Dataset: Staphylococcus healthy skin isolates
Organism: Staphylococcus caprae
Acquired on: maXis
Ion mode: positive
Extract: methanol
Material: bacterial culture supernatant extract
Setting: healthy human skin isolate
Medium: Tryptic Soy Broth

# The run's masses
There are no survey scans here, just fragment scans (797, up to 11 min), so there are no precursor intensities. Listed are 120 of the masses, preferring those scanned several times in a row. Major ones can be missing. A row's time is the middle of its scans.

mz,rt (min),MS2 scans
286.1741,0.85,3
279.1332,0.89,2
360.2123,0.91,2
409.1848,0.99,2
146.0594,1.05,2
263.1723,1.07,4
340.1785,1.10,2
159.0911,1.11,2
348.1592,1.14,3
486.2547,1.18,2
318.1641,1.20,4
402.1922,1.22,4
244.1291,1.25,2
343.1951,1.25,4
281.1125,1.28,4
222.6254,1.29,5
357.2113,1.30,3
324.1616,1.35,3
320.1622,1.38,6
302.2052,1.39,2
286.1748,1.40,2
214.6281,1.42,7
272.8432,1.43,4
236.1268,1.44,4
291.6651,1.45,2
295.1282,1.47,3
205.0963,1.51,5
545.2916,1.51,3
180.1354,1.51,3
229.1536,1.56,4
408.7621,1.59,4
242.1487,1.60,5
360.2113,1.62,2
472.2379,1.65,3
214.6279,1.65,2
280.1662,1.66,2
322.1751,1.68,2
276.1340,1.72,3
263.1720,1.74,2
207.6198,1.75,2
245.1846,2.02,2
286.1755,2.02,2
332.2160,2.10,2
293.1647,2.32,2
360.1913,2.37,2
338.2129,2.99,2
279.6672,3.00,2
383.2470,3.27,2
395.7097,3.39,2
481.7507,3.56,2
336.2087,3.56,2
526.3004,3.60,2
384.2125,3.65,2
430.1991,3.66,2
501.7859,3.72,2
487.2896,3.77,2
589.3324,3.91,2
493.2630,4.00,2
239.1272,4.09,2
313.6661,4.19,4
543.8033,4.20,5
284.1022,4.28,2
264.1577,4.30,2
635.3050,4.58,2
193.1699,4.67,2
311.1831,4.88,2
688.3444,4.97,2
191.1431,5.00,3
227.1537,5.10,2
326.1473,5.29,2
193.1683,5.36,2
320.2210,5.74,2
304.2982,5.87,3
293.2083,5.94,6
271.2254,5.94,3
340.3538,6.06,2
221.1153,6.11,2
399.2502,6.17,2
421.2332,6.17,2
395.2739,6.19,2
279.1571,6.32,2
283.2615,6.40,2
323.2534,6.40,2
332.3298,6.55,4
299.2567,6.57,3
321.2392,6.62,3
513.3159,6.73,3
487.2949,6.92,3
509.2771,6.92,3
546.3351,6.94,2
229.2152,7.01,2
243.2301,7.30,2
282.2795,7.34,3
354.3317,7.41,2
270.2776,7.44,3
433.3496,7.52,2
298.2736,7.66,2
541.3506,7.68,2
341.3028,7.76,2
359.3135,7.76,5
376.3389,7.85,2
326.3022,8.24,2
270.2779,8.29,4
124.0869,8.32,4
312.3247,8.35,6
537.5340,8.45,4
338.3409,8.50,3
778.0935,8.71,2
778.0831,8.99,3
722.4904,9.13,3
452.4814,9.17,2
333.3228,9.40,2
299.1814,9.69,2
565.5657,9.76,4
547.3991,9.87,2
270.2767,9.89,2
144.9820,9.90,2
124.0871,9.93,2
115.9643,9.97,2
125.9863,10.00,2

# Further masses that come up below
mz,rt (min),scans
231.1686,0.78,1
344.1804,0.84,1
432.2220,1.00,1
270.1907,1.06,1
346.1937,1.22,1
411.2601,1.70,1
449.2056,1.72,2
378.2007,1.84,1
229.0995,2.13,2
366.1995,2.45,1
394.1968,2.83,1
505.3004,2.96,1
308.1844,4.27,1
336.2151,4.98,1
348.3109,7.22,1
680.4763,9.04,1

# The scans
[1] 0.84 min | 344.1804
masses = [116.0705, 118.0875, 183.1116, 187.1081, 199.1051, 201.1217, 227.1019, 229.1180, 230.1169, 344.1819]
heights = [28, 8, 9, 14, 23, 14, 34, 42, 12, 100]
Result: [M+H]+ of C15H25N3O6; a weak lead is Pro-Glu-Val, CC(C)C(NC(=O)C(CCC(=O)O)NC(=O)C1CCCN1)C(=O)O or something close to it. Confidence 0.58. Likely class: Carboxylic acids and derivatives.
Peak assignments:
- 116.0705 = C5H10NO2+
- 118.0875 = C5H12NO2+
- 183.1116 = C9H15N2O2+
- 187.1081 = C8H15N2O3+
- 199.1051 = C9H15N2O3+
- 201.1217 = C9H17N2O3+
- 227.1019 = C10H15N2O4+
- 229.1180 = C10H17N2O4+
- 230.1169 = C14H16NO2+
- 344.1819 = C15H26N3O6+ precursor

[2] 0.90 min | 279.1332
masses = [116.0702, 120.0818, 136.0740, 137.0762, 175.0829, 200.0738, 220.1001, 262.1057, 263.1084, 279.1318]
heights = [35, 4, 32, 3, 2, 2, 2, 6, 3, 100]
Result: Formula C14H18N2O4, ion [M+H]+. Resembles tyrosyl-proline (NC(Cc1ccc(O)cc1)C(=O)N1CCCC1C(=O)O) but not peak for peak; possibly an isomer. Belongs to Carboxylic acids and derivatives.
Peak assignments:
- 116.0702 = C5H10NO2+
- 120.0818 = C8H10N+
- 136.0740 = C8H10NO+
- 262.1057 = C14H16NO4+ (NH3 lost)
- 279.1318 = C14H19N2O4+ precursor

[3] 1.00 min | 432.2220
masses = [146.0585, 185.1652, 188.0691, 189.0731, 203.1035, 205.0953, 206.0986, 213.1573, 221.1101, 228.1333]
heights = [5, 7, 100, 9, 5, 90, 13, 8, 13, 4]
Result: [M+H]+ of C21H29N5O5; a weak lead is CC(C)CC(NC(=O)C(N)CC(N)=O)C(=O)NC(Cc1c[nH]c2ccccc12)C(=O)O or something close to it. Confidence 0.52. Likely class: Polypeptides.
Candidates for C21H29N5O5 [M+H]+, with the chance of each:
- CC(C)CC(NC(=O)C(N)CC(N)=O)C(=O)NC(Cc1c[nH]c2ccccc12)C(=O)O 0.22
- CCC(C)C(NC(=O)C(N)CC(N)=O)C(=O)NC(Cc1c[nH]c2ccccc12)C(=O)O 0.07
- not listed 0.71
Peak assignments:
- 185.1652 = C10H21N2O+
- 203.1035 = C8H15N2O4+
- 228.1333 = C10H18N3O3+

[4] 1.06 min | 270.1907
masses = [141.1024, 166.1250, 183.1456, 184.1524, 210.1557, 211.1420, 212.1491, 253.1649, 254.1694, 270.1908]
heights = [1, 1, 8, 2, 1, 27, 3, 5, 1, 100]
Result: [M+H]+ of C12H23N5O2; a weak lead is cyclo(L-Leu-Arg), CC(C)CC1NC(=O)C(CCCNC(=N)N)NC1=O or something close to it. Confidence 0.50. Likely class: Carboxylic acids and derivatives.
Candidates for C12H23N5O2 [M+H]+, with the chance of each:
- cyclo(L-Leu-Arg), CC(C)CC1NC(=O)C(CCCNC(=N)N)NC1=O 0.36
- CCC(C)C1NC(=O)C(CCCNC(=N)N)NC1=O (in silico) 0.08
- not listed 0.56
Peak assignments:
- 141.1024 = C7H13N2O+
- 212.1491 = C9H18N5O+ (C3H6O lost)
- 253.1649 = C12H21N4O2+ (NH3 lost)
- 270.1908 = C12H24N5O2+ precursor

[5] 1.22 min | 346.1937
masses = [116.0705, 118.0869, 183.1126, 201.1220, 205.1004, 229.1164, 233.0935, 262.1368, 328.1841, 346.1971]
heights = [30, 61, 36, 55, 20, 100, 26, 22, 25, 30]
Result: [M+H]+ of C15H27N3O6; a weak lead is Glu-Val-Val, CC(C)C(NC(=O)C(NC(=O)C(N)CCC(=O)O)C(C)C)C(=O)O or something close to it. Confidence 0.50.
Candidates for C15H27N3O6 [M+H]+, with the chance of each:
- Glu-Val-Val, CC(C)C(NC(=O)C(NC(=O)C(N)CCC(=O)O)C(C)C)C(=O)O 0.36
- not listed 0.64
Peak assignments:
- 116.0705 = C5H10NO2+
- 118.0869 = C5H12NO2+
- 183.1126 = C9H15N2O2+
- 201.1220 = C9H17N2O3+
- 229.1164 = C10H17N2O4+
- 233.0935 = C12H13N2O3+
- 262.1368 = C10H20N3O5+ (C5H8O lost)
- 328.1841 = C15H26N3O5+ (H2O lost)
- 346.1971 = C15H28N3O6+ precursor

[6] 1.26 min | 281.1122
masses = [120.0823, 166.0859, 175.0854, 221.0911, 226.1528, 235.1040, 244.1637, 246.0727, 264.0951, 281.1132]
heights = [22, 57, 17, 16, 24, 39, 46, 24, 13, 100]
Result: [M+H]+ of C13H16N2O5; a weak lead is Asp-Phe, NC(CC(=O)O)C(=O)NC(Cc1ccccc1)C(=O)O or something close to it.

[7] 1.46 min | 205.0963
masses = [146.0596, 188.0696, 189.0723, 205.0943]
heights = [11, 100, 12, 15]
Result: Likely Tryptophan, NC(Cc1c[nH]c2ccccc12)C(=O)O (C11H12N2O2, [M+H]+). Confidence 0.82. Likely class: Indoles and derivatives.
Candidates for C11H12N2O2 [M+H]+, with the chance of each:
- Tryptophan, NC(Cc1c[nH]c2ccccc12)C(=O)O 0.82
- not listed 0.18
Peak assignments:
- 146.0596 = C9H8NO+ (C2H5NO lost)
- 188.0696 = C11H10NO2+ (NH3 lost)

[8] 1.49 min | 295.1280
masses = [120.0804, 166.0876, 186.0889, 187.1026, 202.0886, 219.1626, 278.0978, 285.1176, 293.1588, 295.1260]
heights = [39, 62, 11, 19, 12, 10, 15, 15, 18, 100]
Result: [M+H]+ of C14H18N2O5; best candidate, uncertain: Glutamylphenylalanine, NC(CCC(=O)NC(Cc1ccccc1)C(=O)O)C(=O)O. Confidence 0.61. Likely class: Carboxylic acids and derivatives.
Candidates for C14H18N2O5 [M+H]+, with the chance of each:
- Glutamylphenylalanine, NC(CCC(=O)NC(Cc1ccccc1)C(=O)O)C(=O)O 0.61
- not listed 0.39
Peak assignments:
- 120.0804 = C8H10N+
- 166.0876 = C9H12NO2+
- 295.1260 = C14H19N2O5+ precursor

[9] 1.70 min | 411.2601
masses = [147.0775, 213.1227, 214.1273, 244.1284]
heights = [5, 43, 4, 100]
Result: [M+H]+ of C20H34N4O5; probably CC(C)C(N)C(=O)NC(C(=O)N1CCCC1C(=O)N1CCCC1C(=O)O)C(C)C or a near isomer. Confidence 0.74. Likely class: Polypeptides.
Peak assignments:
- 147.0775 = C5H11N2O3+
- 213.1227 = C10H17N2O3+
- 244.1284 = C10H18N3O4+

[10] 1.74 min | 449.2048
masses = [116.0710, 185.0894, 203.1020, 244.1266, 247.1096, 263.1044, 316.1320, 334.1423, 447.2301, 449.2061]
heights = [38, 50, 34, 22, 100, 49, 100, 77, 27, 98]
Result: [M+H]+ of C18H32N4O7S; a weak lead is CSCCC(NC(=O)C(NC(=O)C(N)C(C)O)C(C)O)C(=O)N1CCCC1C(=O)O or something close to it. Confidence 0.51. Likely class: Carboxylic acids and derivatives.
Candidates for C18H32N4O7S [M+H]+, with the chance of each:
- CSCCC(NC(=O)C(NC(=O)C(N)C(C)O)C(C)O)C(=O)N1CCCC1C(=O)O 0.38
- not listed 0.62
Peak assignments:
- 116.0710 = C5H10NO2+
- 203.1020 = C8H15N2O4+
- 244.1266 = C10H18N3O4+
- 247.1096 = C10H19N2O3S+
- 263.1044 = C10H19N2O4S+
- 449.2061 = C18H33N4O7S+ precursor

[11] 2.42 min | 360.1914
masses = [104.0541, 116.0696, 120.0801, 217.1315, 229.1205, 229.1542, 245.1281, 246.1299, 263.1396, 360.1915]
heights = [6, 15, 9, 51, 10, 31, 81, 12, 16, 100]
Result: [M+H]+ of C19H25N3O4; probably Pro-Phe-Pro, O=C(NC(Cc1ccccc1)C(=O)N1CCCC1C(=O)O)C1CCCN1 or a near isomer. Confidence 0.71. Likely class: Polypeptides.
Peak assignments:
- 116.0696 = C5H10NO2+
- 120.0801 = C8H10N+
- 217.1315 = C13H17N2O+
- 229.1542 = C11H21N2O3+
- 245.1281 = C14H17N2O2+
- 263.1396 = C14H19N2O3+ (C5H7NO lost)
- 360.1915 = C19H26N3O4+ precursor

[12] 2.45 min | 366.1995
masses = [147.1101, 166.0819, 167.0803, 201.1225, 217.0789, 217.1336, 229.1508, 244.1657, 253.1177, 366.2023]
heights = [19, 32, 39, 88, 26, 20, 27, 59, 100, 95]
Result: [M+H]+ of C18H27N3O5; a weak lead is Leu-Ser-Phe, CC(C)CC(N)C(=O)NC(CO)C(=O)NC(Cc1ccccc1)C(=O)O or something close to it. Confidence 0.52. Likely class: Polypeptides. This scan alone may not settle the call.
Candidates for C18H27N3O5 [M+H]+, with the chance of each:
- Leu-Ser-Phe, CC(C)CC(N)C(=O)NC(CO)C(=O)NC(Cc1ccccc1)C(=O)O 0.26
- Ile-Ser-Phe, CCC(C)C(N)C(=O)NC(CO)C(=O)NC(Cc1ccccc1)C(=O)O 0.08
- not listed 0.66
Peak assignments:
- 166.0819 = C4H12N3O4+
- 167.0803 = C8H11N2O2+
- 201.1225 = C9H17N2O3+
- 217.1336 = C13H17N2O+
- 244.1657 = C11H22N3O3+
- 253.1177 = C12H17N2O4+
- 366.2023 = C18H28N3O5+ precursor

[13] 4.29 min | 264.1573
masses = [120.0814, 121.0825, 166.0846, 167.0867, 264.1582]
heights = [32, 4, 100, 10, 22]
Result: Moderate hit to Phe-C6:0, O=C(CCCCC)NC(Cc1ccccc1)C(=O)O; C15H21NO3 as [M+H]+. The formula is firmer than the structure.
Peak assignments:
- 120.0814 = C8H10N+
- 166.0846 = C9H12NO2+ (C6H10O lost)
- 264.1582 = C15H22NO3+ precursor

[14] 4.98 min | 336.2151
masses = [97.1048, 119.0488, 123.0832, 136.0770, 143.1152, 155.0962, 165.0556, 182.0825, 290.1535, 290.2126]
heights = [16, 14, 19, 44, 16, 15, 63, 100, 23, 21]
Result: [M+H]+ of C19H29NO4; best candidate, uncertain: C10:0 N-Acyl Tyrosine, CCCCCCCCCC(=O)NC(Cc1ccc(O)cc1)C(=O)O. Confidence 0.56. Likely class: Carboxylic acids and derivatives.
Candidates for C19H29NO4 [M+H]+, with the chance of each:
- C10:0 N-Acyl Tyrosine, CCCCCCCCCC(=O)NC(Cc1ccc(O)cc1)C(=O)O 0.56
- not listed 0.44
Peak assignments:
- 119.0488 = C8H7O+
- 136.0770 = C8H10NO+
- 165.0556 = C9H9O3+
- 182.0825 = C9H12NO3+
- 290.2126 = C18H28NO2+ (CH2O2 lost)

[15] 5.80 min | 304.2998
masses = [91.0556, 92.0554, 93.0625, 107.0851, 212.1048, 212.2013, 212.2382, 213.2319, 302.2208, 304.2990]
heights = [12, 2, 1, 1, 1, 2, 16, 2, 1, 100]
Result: Benzododecinium, CCCCCCCCCCCC[N+](C)(C)Cc1ccccc1 or a close isomer (C21H38N, [M]+). Confidence 0.92. Likely class: Benzene and substituted derivatives.
Peak assignments:
- 91.0556 = C7H7+
- 107.0851 = C8H11+
- 212.2382 = C14H30N+ (C7H8 lost)
- 304.2990 = C21H38N+ precursor

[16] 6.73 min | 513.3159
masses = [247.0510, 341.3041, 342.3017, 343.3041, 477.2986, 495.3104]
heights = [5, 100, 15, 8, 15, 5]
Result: Likely the lipid LPG 18:0 (C24H49O9P, [M+H]+). Confidence 0.73.
Peak assignments:
- 341.3041 = C21H41O3+
- 477.2986 = C24H46O7P+ (2 H2O lost)
- 495.3104 = C24H48O8P+ (H2O lost)

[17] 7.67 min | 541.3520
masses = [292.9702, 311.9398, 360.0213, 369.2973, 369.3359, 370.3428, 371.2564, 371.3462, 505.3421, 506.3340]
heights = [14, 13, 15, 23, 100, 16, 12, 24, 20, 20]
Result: Tentatively the lipid LPG 20:0 (C26H53O9P, [M+H]+). Confidence 0.60.
Peak assignments:
- 369.2973 = C22H41O4+
- 369.3359 = C23H45O3+
- 371.2564 = C17H40O6P+

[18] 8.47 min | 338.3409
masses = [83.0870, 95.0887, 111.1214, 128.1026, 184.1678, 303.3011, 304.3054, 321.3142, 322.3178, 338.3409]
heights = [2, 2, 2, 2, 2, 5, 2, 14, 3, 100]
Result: Likely the lipid FA 22:1 amide (C22H43NO, [M+H]+). Confidence 0.90.
Peak assignments:
- 83.0870 = C6H11+
- 184.1678 = C11H22NO+
- 303.3011 = C22H39+ (H2O + NH3 lost)
- 321.3142 = C22H41O+ (NH3 lost)
- 338.3409 = C22H44NO+ precursor

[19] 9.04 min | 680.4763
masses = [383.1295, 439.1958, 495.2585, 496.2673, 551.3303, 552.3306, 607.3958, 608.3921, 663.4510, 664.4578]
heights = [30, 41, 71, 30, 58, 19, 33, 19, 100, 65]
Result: Likely Tris(2,4-di-tert-butylphenyl)phosphate, CC(C)(C)c1ccc(OP(=O)(Oc2ccc(C(C)(C)C)cc2C(C)(C)C)Oc2ccc(C(C)(C)C)cc2C(C)(C)C)c(C(C)(C)C)c1 (C42H63O4P, [M+NH4]+). Confidence 0.79. Likely class: Organic phosphoric acids and derivatives.
Candidates for C42H63O4P [M+NH4]+, with the chance of each:
- Tris(2,4-di-tert-butylphenyl)phosphate, CC(C)(C)c1ccc(OP(=O)(Oc2ccc(C(C)(C)C)cc2C(C)(C)C)Oc2ccc(C(C)(C)C)cc2C(C)(C)C)c(C(C)(C)C)c1 0.79
- not listed 0.21
Peak assignments:
- 551.3303 = C34H48O4P+
- 607.3958 = C38H56O4P+ (C4H11N lost)
- 608.3921 = C37H55NO4P+ (C5H12 lost)
- 663.4510 = C42H64O4P+ (NH3 lost)

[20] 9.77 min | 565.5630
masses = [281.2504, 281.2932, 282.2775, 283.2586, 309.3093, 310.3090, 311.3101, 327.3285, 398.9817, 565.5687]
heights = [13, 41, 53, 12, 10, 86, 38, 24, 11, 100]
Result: [M+H]+ of C36H72N2O2; probably N-[2-(hexadecanoylamino)ethyl]octadecanamide, CCCCCCCCCCCCCCCCCC(=O)NCCNC(=O)CCCCCCCCCCCCCCC or a near isomer. Confidence 0.72. Likely class: Fatty Acyls. This scan alone may not settle the call.
Peak assignments:
- 281.2504 = C18H33O2+
- 281.2932 = C18H37N2+
- 282.2775 = C18H36NO+
- 310.3090 = C20H40NO+
- 327.3285 = C21H43O2+
- 565.5687 = C36H73N2O2+ precursor

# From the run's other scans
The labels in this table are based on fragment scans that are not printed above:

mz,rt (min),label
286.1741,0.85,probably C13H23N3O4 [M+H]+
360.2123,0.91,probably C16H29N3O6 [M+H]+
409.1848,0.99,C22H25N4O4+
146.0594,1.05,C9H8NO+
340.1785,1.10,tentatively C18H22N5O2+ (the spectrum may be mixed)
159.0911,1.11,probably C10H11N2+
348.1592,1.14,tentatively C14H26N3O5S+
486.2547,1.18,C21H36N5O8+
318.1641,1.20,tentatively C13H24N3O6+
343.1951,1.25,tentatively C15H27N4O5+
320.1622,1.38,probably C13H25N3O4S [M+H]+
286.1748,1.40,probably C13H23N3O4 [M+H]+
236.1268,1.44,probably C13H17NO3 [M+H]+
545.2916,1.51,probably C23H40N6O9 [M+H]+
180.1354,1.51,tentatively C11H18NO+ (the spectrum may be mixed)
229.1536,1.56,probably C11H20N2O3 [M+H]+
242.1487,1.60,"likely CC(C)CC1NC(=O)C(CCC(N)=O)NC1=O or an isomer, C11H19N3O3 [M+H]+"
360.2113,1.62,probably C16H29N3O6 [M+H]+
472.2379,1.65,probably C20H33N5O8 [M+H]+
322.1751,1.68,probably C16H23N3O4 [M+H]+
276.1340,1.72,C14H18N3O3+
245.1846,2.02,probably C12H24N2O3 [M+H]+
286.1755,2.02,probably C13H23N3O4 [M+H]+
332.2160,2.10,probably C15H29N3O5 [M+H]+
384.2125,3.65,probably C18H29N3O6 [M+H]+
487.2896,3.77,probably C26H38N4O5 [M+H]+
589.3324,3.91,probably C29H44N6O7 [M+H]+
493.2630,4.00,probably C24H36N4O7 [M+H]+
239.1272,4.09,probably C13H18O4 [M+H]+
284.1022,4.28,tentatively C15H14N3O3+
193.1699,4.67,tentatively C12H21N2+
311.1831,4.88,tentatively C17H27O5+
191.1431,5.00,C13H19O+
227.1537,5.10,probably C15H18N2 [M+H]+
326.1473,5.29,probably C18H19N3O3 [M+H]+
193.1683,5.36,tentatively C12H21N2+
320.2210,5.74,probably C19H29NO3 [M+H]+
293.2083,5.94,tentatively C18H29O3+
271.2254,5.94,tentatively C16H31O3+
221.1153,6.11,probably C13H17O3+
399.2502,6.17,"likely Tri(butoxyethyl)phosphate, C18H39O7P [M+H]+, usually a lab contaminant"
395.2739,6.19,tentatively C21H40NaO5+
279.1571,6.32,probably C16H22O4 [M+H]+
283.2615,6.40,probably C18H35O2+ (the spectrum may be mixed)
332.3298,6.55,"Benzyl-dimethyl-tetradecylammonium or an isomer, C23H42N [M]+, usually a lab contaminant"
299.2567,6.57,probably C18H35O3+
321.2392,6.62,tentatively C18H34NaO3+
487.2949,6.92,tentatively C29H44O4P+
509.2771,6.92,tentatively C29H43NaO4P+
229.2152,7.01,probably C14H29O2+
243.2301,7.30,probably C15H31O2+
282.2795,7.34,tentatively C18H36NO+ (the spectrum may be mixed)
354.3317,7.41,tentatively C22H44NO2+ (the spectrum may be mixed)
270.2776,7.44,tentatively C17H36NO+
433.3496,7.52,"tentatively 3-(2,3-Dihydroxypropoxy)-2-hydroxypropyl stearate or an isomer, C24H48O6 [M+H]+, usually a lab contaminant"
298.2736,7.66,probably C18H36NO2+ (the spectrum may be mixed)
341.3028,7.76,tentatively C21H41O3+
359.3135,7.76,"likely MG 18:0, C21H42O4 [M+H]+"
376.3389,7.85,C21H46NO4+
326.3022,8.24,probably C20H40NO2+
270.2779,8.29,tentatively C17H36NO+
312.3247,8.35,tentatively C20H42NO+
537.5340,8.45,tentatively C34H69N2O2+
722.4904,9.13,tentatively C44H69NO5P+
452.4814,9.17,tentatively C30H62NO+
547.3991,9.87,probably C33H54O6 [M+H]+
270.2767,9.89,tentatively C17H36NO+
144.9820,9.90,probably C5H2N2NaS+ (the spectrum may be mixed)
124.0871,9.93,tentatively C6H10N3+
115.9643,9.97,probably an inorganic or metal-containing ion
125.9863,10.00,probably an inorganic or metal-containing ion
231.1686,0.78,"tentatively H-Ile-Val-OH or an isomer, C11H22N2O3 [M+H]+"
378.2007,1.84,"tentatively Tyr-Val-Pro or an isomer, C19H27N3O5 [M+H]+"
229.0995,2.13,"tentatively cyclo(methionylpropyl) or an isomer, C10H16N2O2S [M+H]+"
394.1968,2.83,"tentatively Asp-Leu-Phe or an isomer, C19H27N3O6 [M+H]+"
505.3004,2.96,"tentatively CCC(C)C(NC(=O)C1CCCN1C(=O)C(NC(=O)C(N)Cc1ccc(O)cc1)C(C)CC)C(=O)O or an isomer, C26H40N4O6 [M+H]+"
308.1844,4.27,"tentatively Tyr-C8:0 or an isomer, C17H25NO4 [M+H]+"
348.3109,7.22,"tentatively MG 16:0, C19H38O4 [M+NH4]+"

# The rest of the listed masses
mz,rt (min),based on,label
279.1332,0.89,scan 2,"tentatively tyrosyl-proline or an isomer, C14H18N2O4 [M+H]+"
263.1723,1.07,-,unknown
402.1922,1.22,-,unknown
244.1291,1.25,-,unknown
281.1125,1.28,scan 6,"tentatively Asp-Phe or an isomer, C13H16N2O5 [M+H]+"
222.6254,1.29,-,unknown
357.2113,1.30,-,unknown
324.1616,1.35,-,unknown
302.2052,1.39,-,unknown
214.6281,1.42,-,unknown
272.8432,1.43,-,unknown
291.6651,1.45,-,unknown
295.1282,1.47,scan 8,"tentatively Glutamylphenylalanine, C14H18N2O5 [M+H]+"
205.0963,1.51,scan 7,"likely Tryptophan, C11H12N2O2 [M+H]+"
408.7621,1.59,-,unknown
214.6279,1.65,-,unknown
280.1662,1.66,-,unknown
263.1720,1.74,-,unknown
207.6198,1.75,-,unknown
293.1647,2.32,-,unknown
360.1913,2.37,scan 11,"likely Pro-Phe-Pro or an isomer, C19H25N3O4 [M+H]+"
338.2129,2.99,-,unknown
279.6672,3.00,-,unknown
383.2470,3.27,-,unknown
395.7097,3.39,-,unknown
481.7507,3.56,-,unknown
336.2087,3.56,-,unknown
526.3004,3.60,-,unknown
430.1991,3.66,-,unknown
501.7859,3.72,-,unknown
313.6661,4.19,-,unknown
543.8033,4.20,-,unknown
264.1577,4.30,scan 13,"tentatively Phe-C6:0 or an isomer, C15H21NO3 [M+H]+"
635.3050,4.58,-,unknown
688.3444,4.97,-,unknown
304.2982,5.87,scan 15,"Benzododecinium or an isomer, C21H38N [M]+, usually a lab contaminant"
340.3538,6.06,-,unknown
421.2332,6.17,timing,"probably [M+Na]+ of the molecule that gives 399.2502 (likely Tri(butoxyethyl)phosphate), usually a lab contaminant"
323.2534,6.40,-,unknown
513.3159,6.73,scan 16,"likely LPG 18:0, C24H49O9P [M+H]+"
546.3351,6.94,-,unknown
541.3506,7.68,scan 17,"tentatively LPG 20:0, C26H53O9P [M+H]+"
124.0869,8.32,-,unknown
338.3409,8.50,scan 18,"likely FA 22:1 amide, C22H43NO [M+H]+, usually a lab contaminant"
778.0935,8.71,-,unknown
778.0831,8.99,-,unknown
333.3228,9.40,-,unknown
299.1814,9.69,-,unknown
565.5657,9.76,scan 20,"likely N-[2-(hexadecanoylamino)ethyl]octadecanamide or an isomer, C36H72N2O2 [M+H]+, usually a lab contaminant"
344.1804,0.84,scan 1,"tentatively Pro-Glu-Val or an isomer, C15H25N3O6 [M+H]+"
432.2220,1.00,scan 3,"tentatively CC(C)CC(NC(=O)C(N)CC(N)=O)C(=O)NC(Cc1c[nH]c2ccccc12)C(=O)O or an isomer, C21H29N5O5 [M+H]+"
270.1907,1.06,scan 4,"tentatively cyclo(L-Leu-Arg) or an isomer, C12H23N5O2 [M+H]+"
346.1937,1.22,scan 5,"tentatively Glu-Val-Val or an isomer, C15H27N3O6 [M+H]+"
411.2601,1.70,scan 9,"likely CC(C)C(N)C(=O)NC(C(=O)N1CCCC1C(=O)N1CCCC1C(=O)O)C(C)C or an isomer, C20H34N4O5 [M+H]+"
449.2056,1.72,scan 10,"tentatively CSCCC(NC(=O)C(NC(=O)C(N)C(C)O)C(C)O)C(=O)N1CCCC1C(=O)O or an isomer, C18H32N4O7S [M+H]+"
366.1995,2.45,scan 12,"tentatively Leu-Ser-Phe or an isomer, C18H27N3O5 [M+H]+"
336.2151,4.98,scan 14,"tentatively C10:0 N-Acyl Tyrosine, C19H29NO4 [M+H]+"
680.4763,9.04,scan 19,"likely Tris(2,4-di-tert-butylphenyl)phosphate, C42H63O4P [M+NH4]+, usually a lab contaminant"

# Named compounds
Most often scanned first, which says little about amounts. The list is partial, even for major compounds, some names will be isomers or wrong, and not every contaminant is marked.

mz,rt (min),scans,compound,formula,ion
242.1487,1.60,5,likely CC(C)CC1NC(=O)C(CCC(N)=O)NC1=O or an isomer,C11H19N3O3,[M+H]+
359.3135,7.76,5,likely MG 18:0,C21H42O4,[M+H]+
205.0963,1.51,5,likely Tryptophan,C11H12N2O2,[M+H]+
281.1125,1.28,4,tentatively Asp-Phe or an isomer,C13H16N2O5,[M+H]+
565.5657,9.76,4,"likely N-[2-(hexadecanoylamino)ethyl]octadecanamide or an isomer, usually a lab contaminant",C36H72N2O2,[M+H]+
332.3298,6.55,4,"Benzyl-dimethyl-tetradecylammonium or an isomer, usually a lab contaminant",C23H42N,[M]+
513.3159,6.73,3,likely LPG 18:0,C24H49O9P,[M+H]+
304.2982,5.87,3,"Benzododecinium or an isomer, usually a lab contaminant",C21H38N,[M]+
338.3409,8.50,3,"likely FA 22:1 amide, usually a lab contaminant",C22H43NO,[M+H]+
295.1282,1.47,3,tentatively Glutamylphenylalanine,C14H18N2O5,[M+H]+
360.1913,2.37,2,likely Pro-Phe-Pro or an isomer,C19H25N3O4,[M+H]+
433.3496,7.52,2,"tentatively 3-(2,3-Dihydroxypropoxy)-2-hydroxypropyl stearate or an isomer, usually a lab contaminant",C24H48O6,[M+H]+
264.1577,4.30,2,tentatively Phe-C6:0 or an isomer,C15H21NO3,[M+H]+
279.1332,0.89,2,tentatively tyrosyl-proline or an isomer,C14H18N2O4,[M+H]+
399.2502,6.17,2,"likely Tri(butoxyethyl)phosphate, usually a lab contaminant",C18H39O7P,[M+H]+
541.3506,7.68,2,tentatively LPG 20:0,C26H53O9P,[M+H]+
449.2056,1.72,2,tentatively CSCCC(NC(=O)C(NC(=O)C(N)C(C)O)C(C)O)C(=O)N1CCCC1C(=O)O or an isomer,C18H32N4O7S,[M+H]+
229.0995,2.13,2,tentatively cyclo(methionylpropyl) or an isomer,C10H16N2O2S,[M+H]+
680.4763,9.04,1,"likely Tris(2,4-di-tert-butylphenyl)phosphate, usually a lab contaminant",C42H63O4P,[M+NH4]+
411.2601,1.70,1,likely CC(C)C(N)C(=O)NC(C(=O)N1CCCC1C(=O)N1CCCC1C(=O)O)C(C)C or an isomer,C20H34N4O5,[M+H]+
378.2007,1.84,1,tentatively Tyr-Val-Pro or an isomer,C19H27N3O5,[M+H]+
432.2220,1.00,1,tentatively CC(C)CC(NC(=O)C(N)CC(N)=O)C(=O)NC(Cc1c[nH]c2ccccc12)C(=O)O or an isomer,C21H29N5O5,[M+H]+
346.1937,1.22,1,tentatively Glu-Val-Val or an isomer,C15H27N3O6,[M+H]+
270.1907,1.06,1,tentatively cyclo(L-Leu-Arg) or an isomer,C12H23N5O2,[M+H]+
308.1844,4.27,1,tentatively Tyr-C8:0 or an isomer,C17H25NO4,[M+H]+
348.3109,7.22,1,tentatively MG 16:0,C19H38O4,[M+NH4]+
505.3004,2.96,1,tentatively CCC(C)C(NC(=O)C1CCCN1C(=O)C(NC(=O)C(N)Cc1ccc(O)cc1)C(C)CC)C(=O)O or an isomer,C26H40N4O6,[M+H]+
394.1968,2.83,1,tentatively Asp-Leu-Phe or an isomer,C19H27N3O6,[M+H]+
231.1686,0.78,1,tentatively H-Ile-Val-OH or an isomer,C11H22N2O3,[M+H]+
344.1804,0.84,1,tentatively Pro-Glu-Val or an isomer,C15H25N3O6,[M+H]+
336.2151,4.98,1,tentatively C10:0 N-Acyl Tyrosine,C19H29NO4,[M+H]+
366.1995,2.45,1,tentatively Leu-Ser-Phe or an isomer,C18H27N3O5,[M+H]+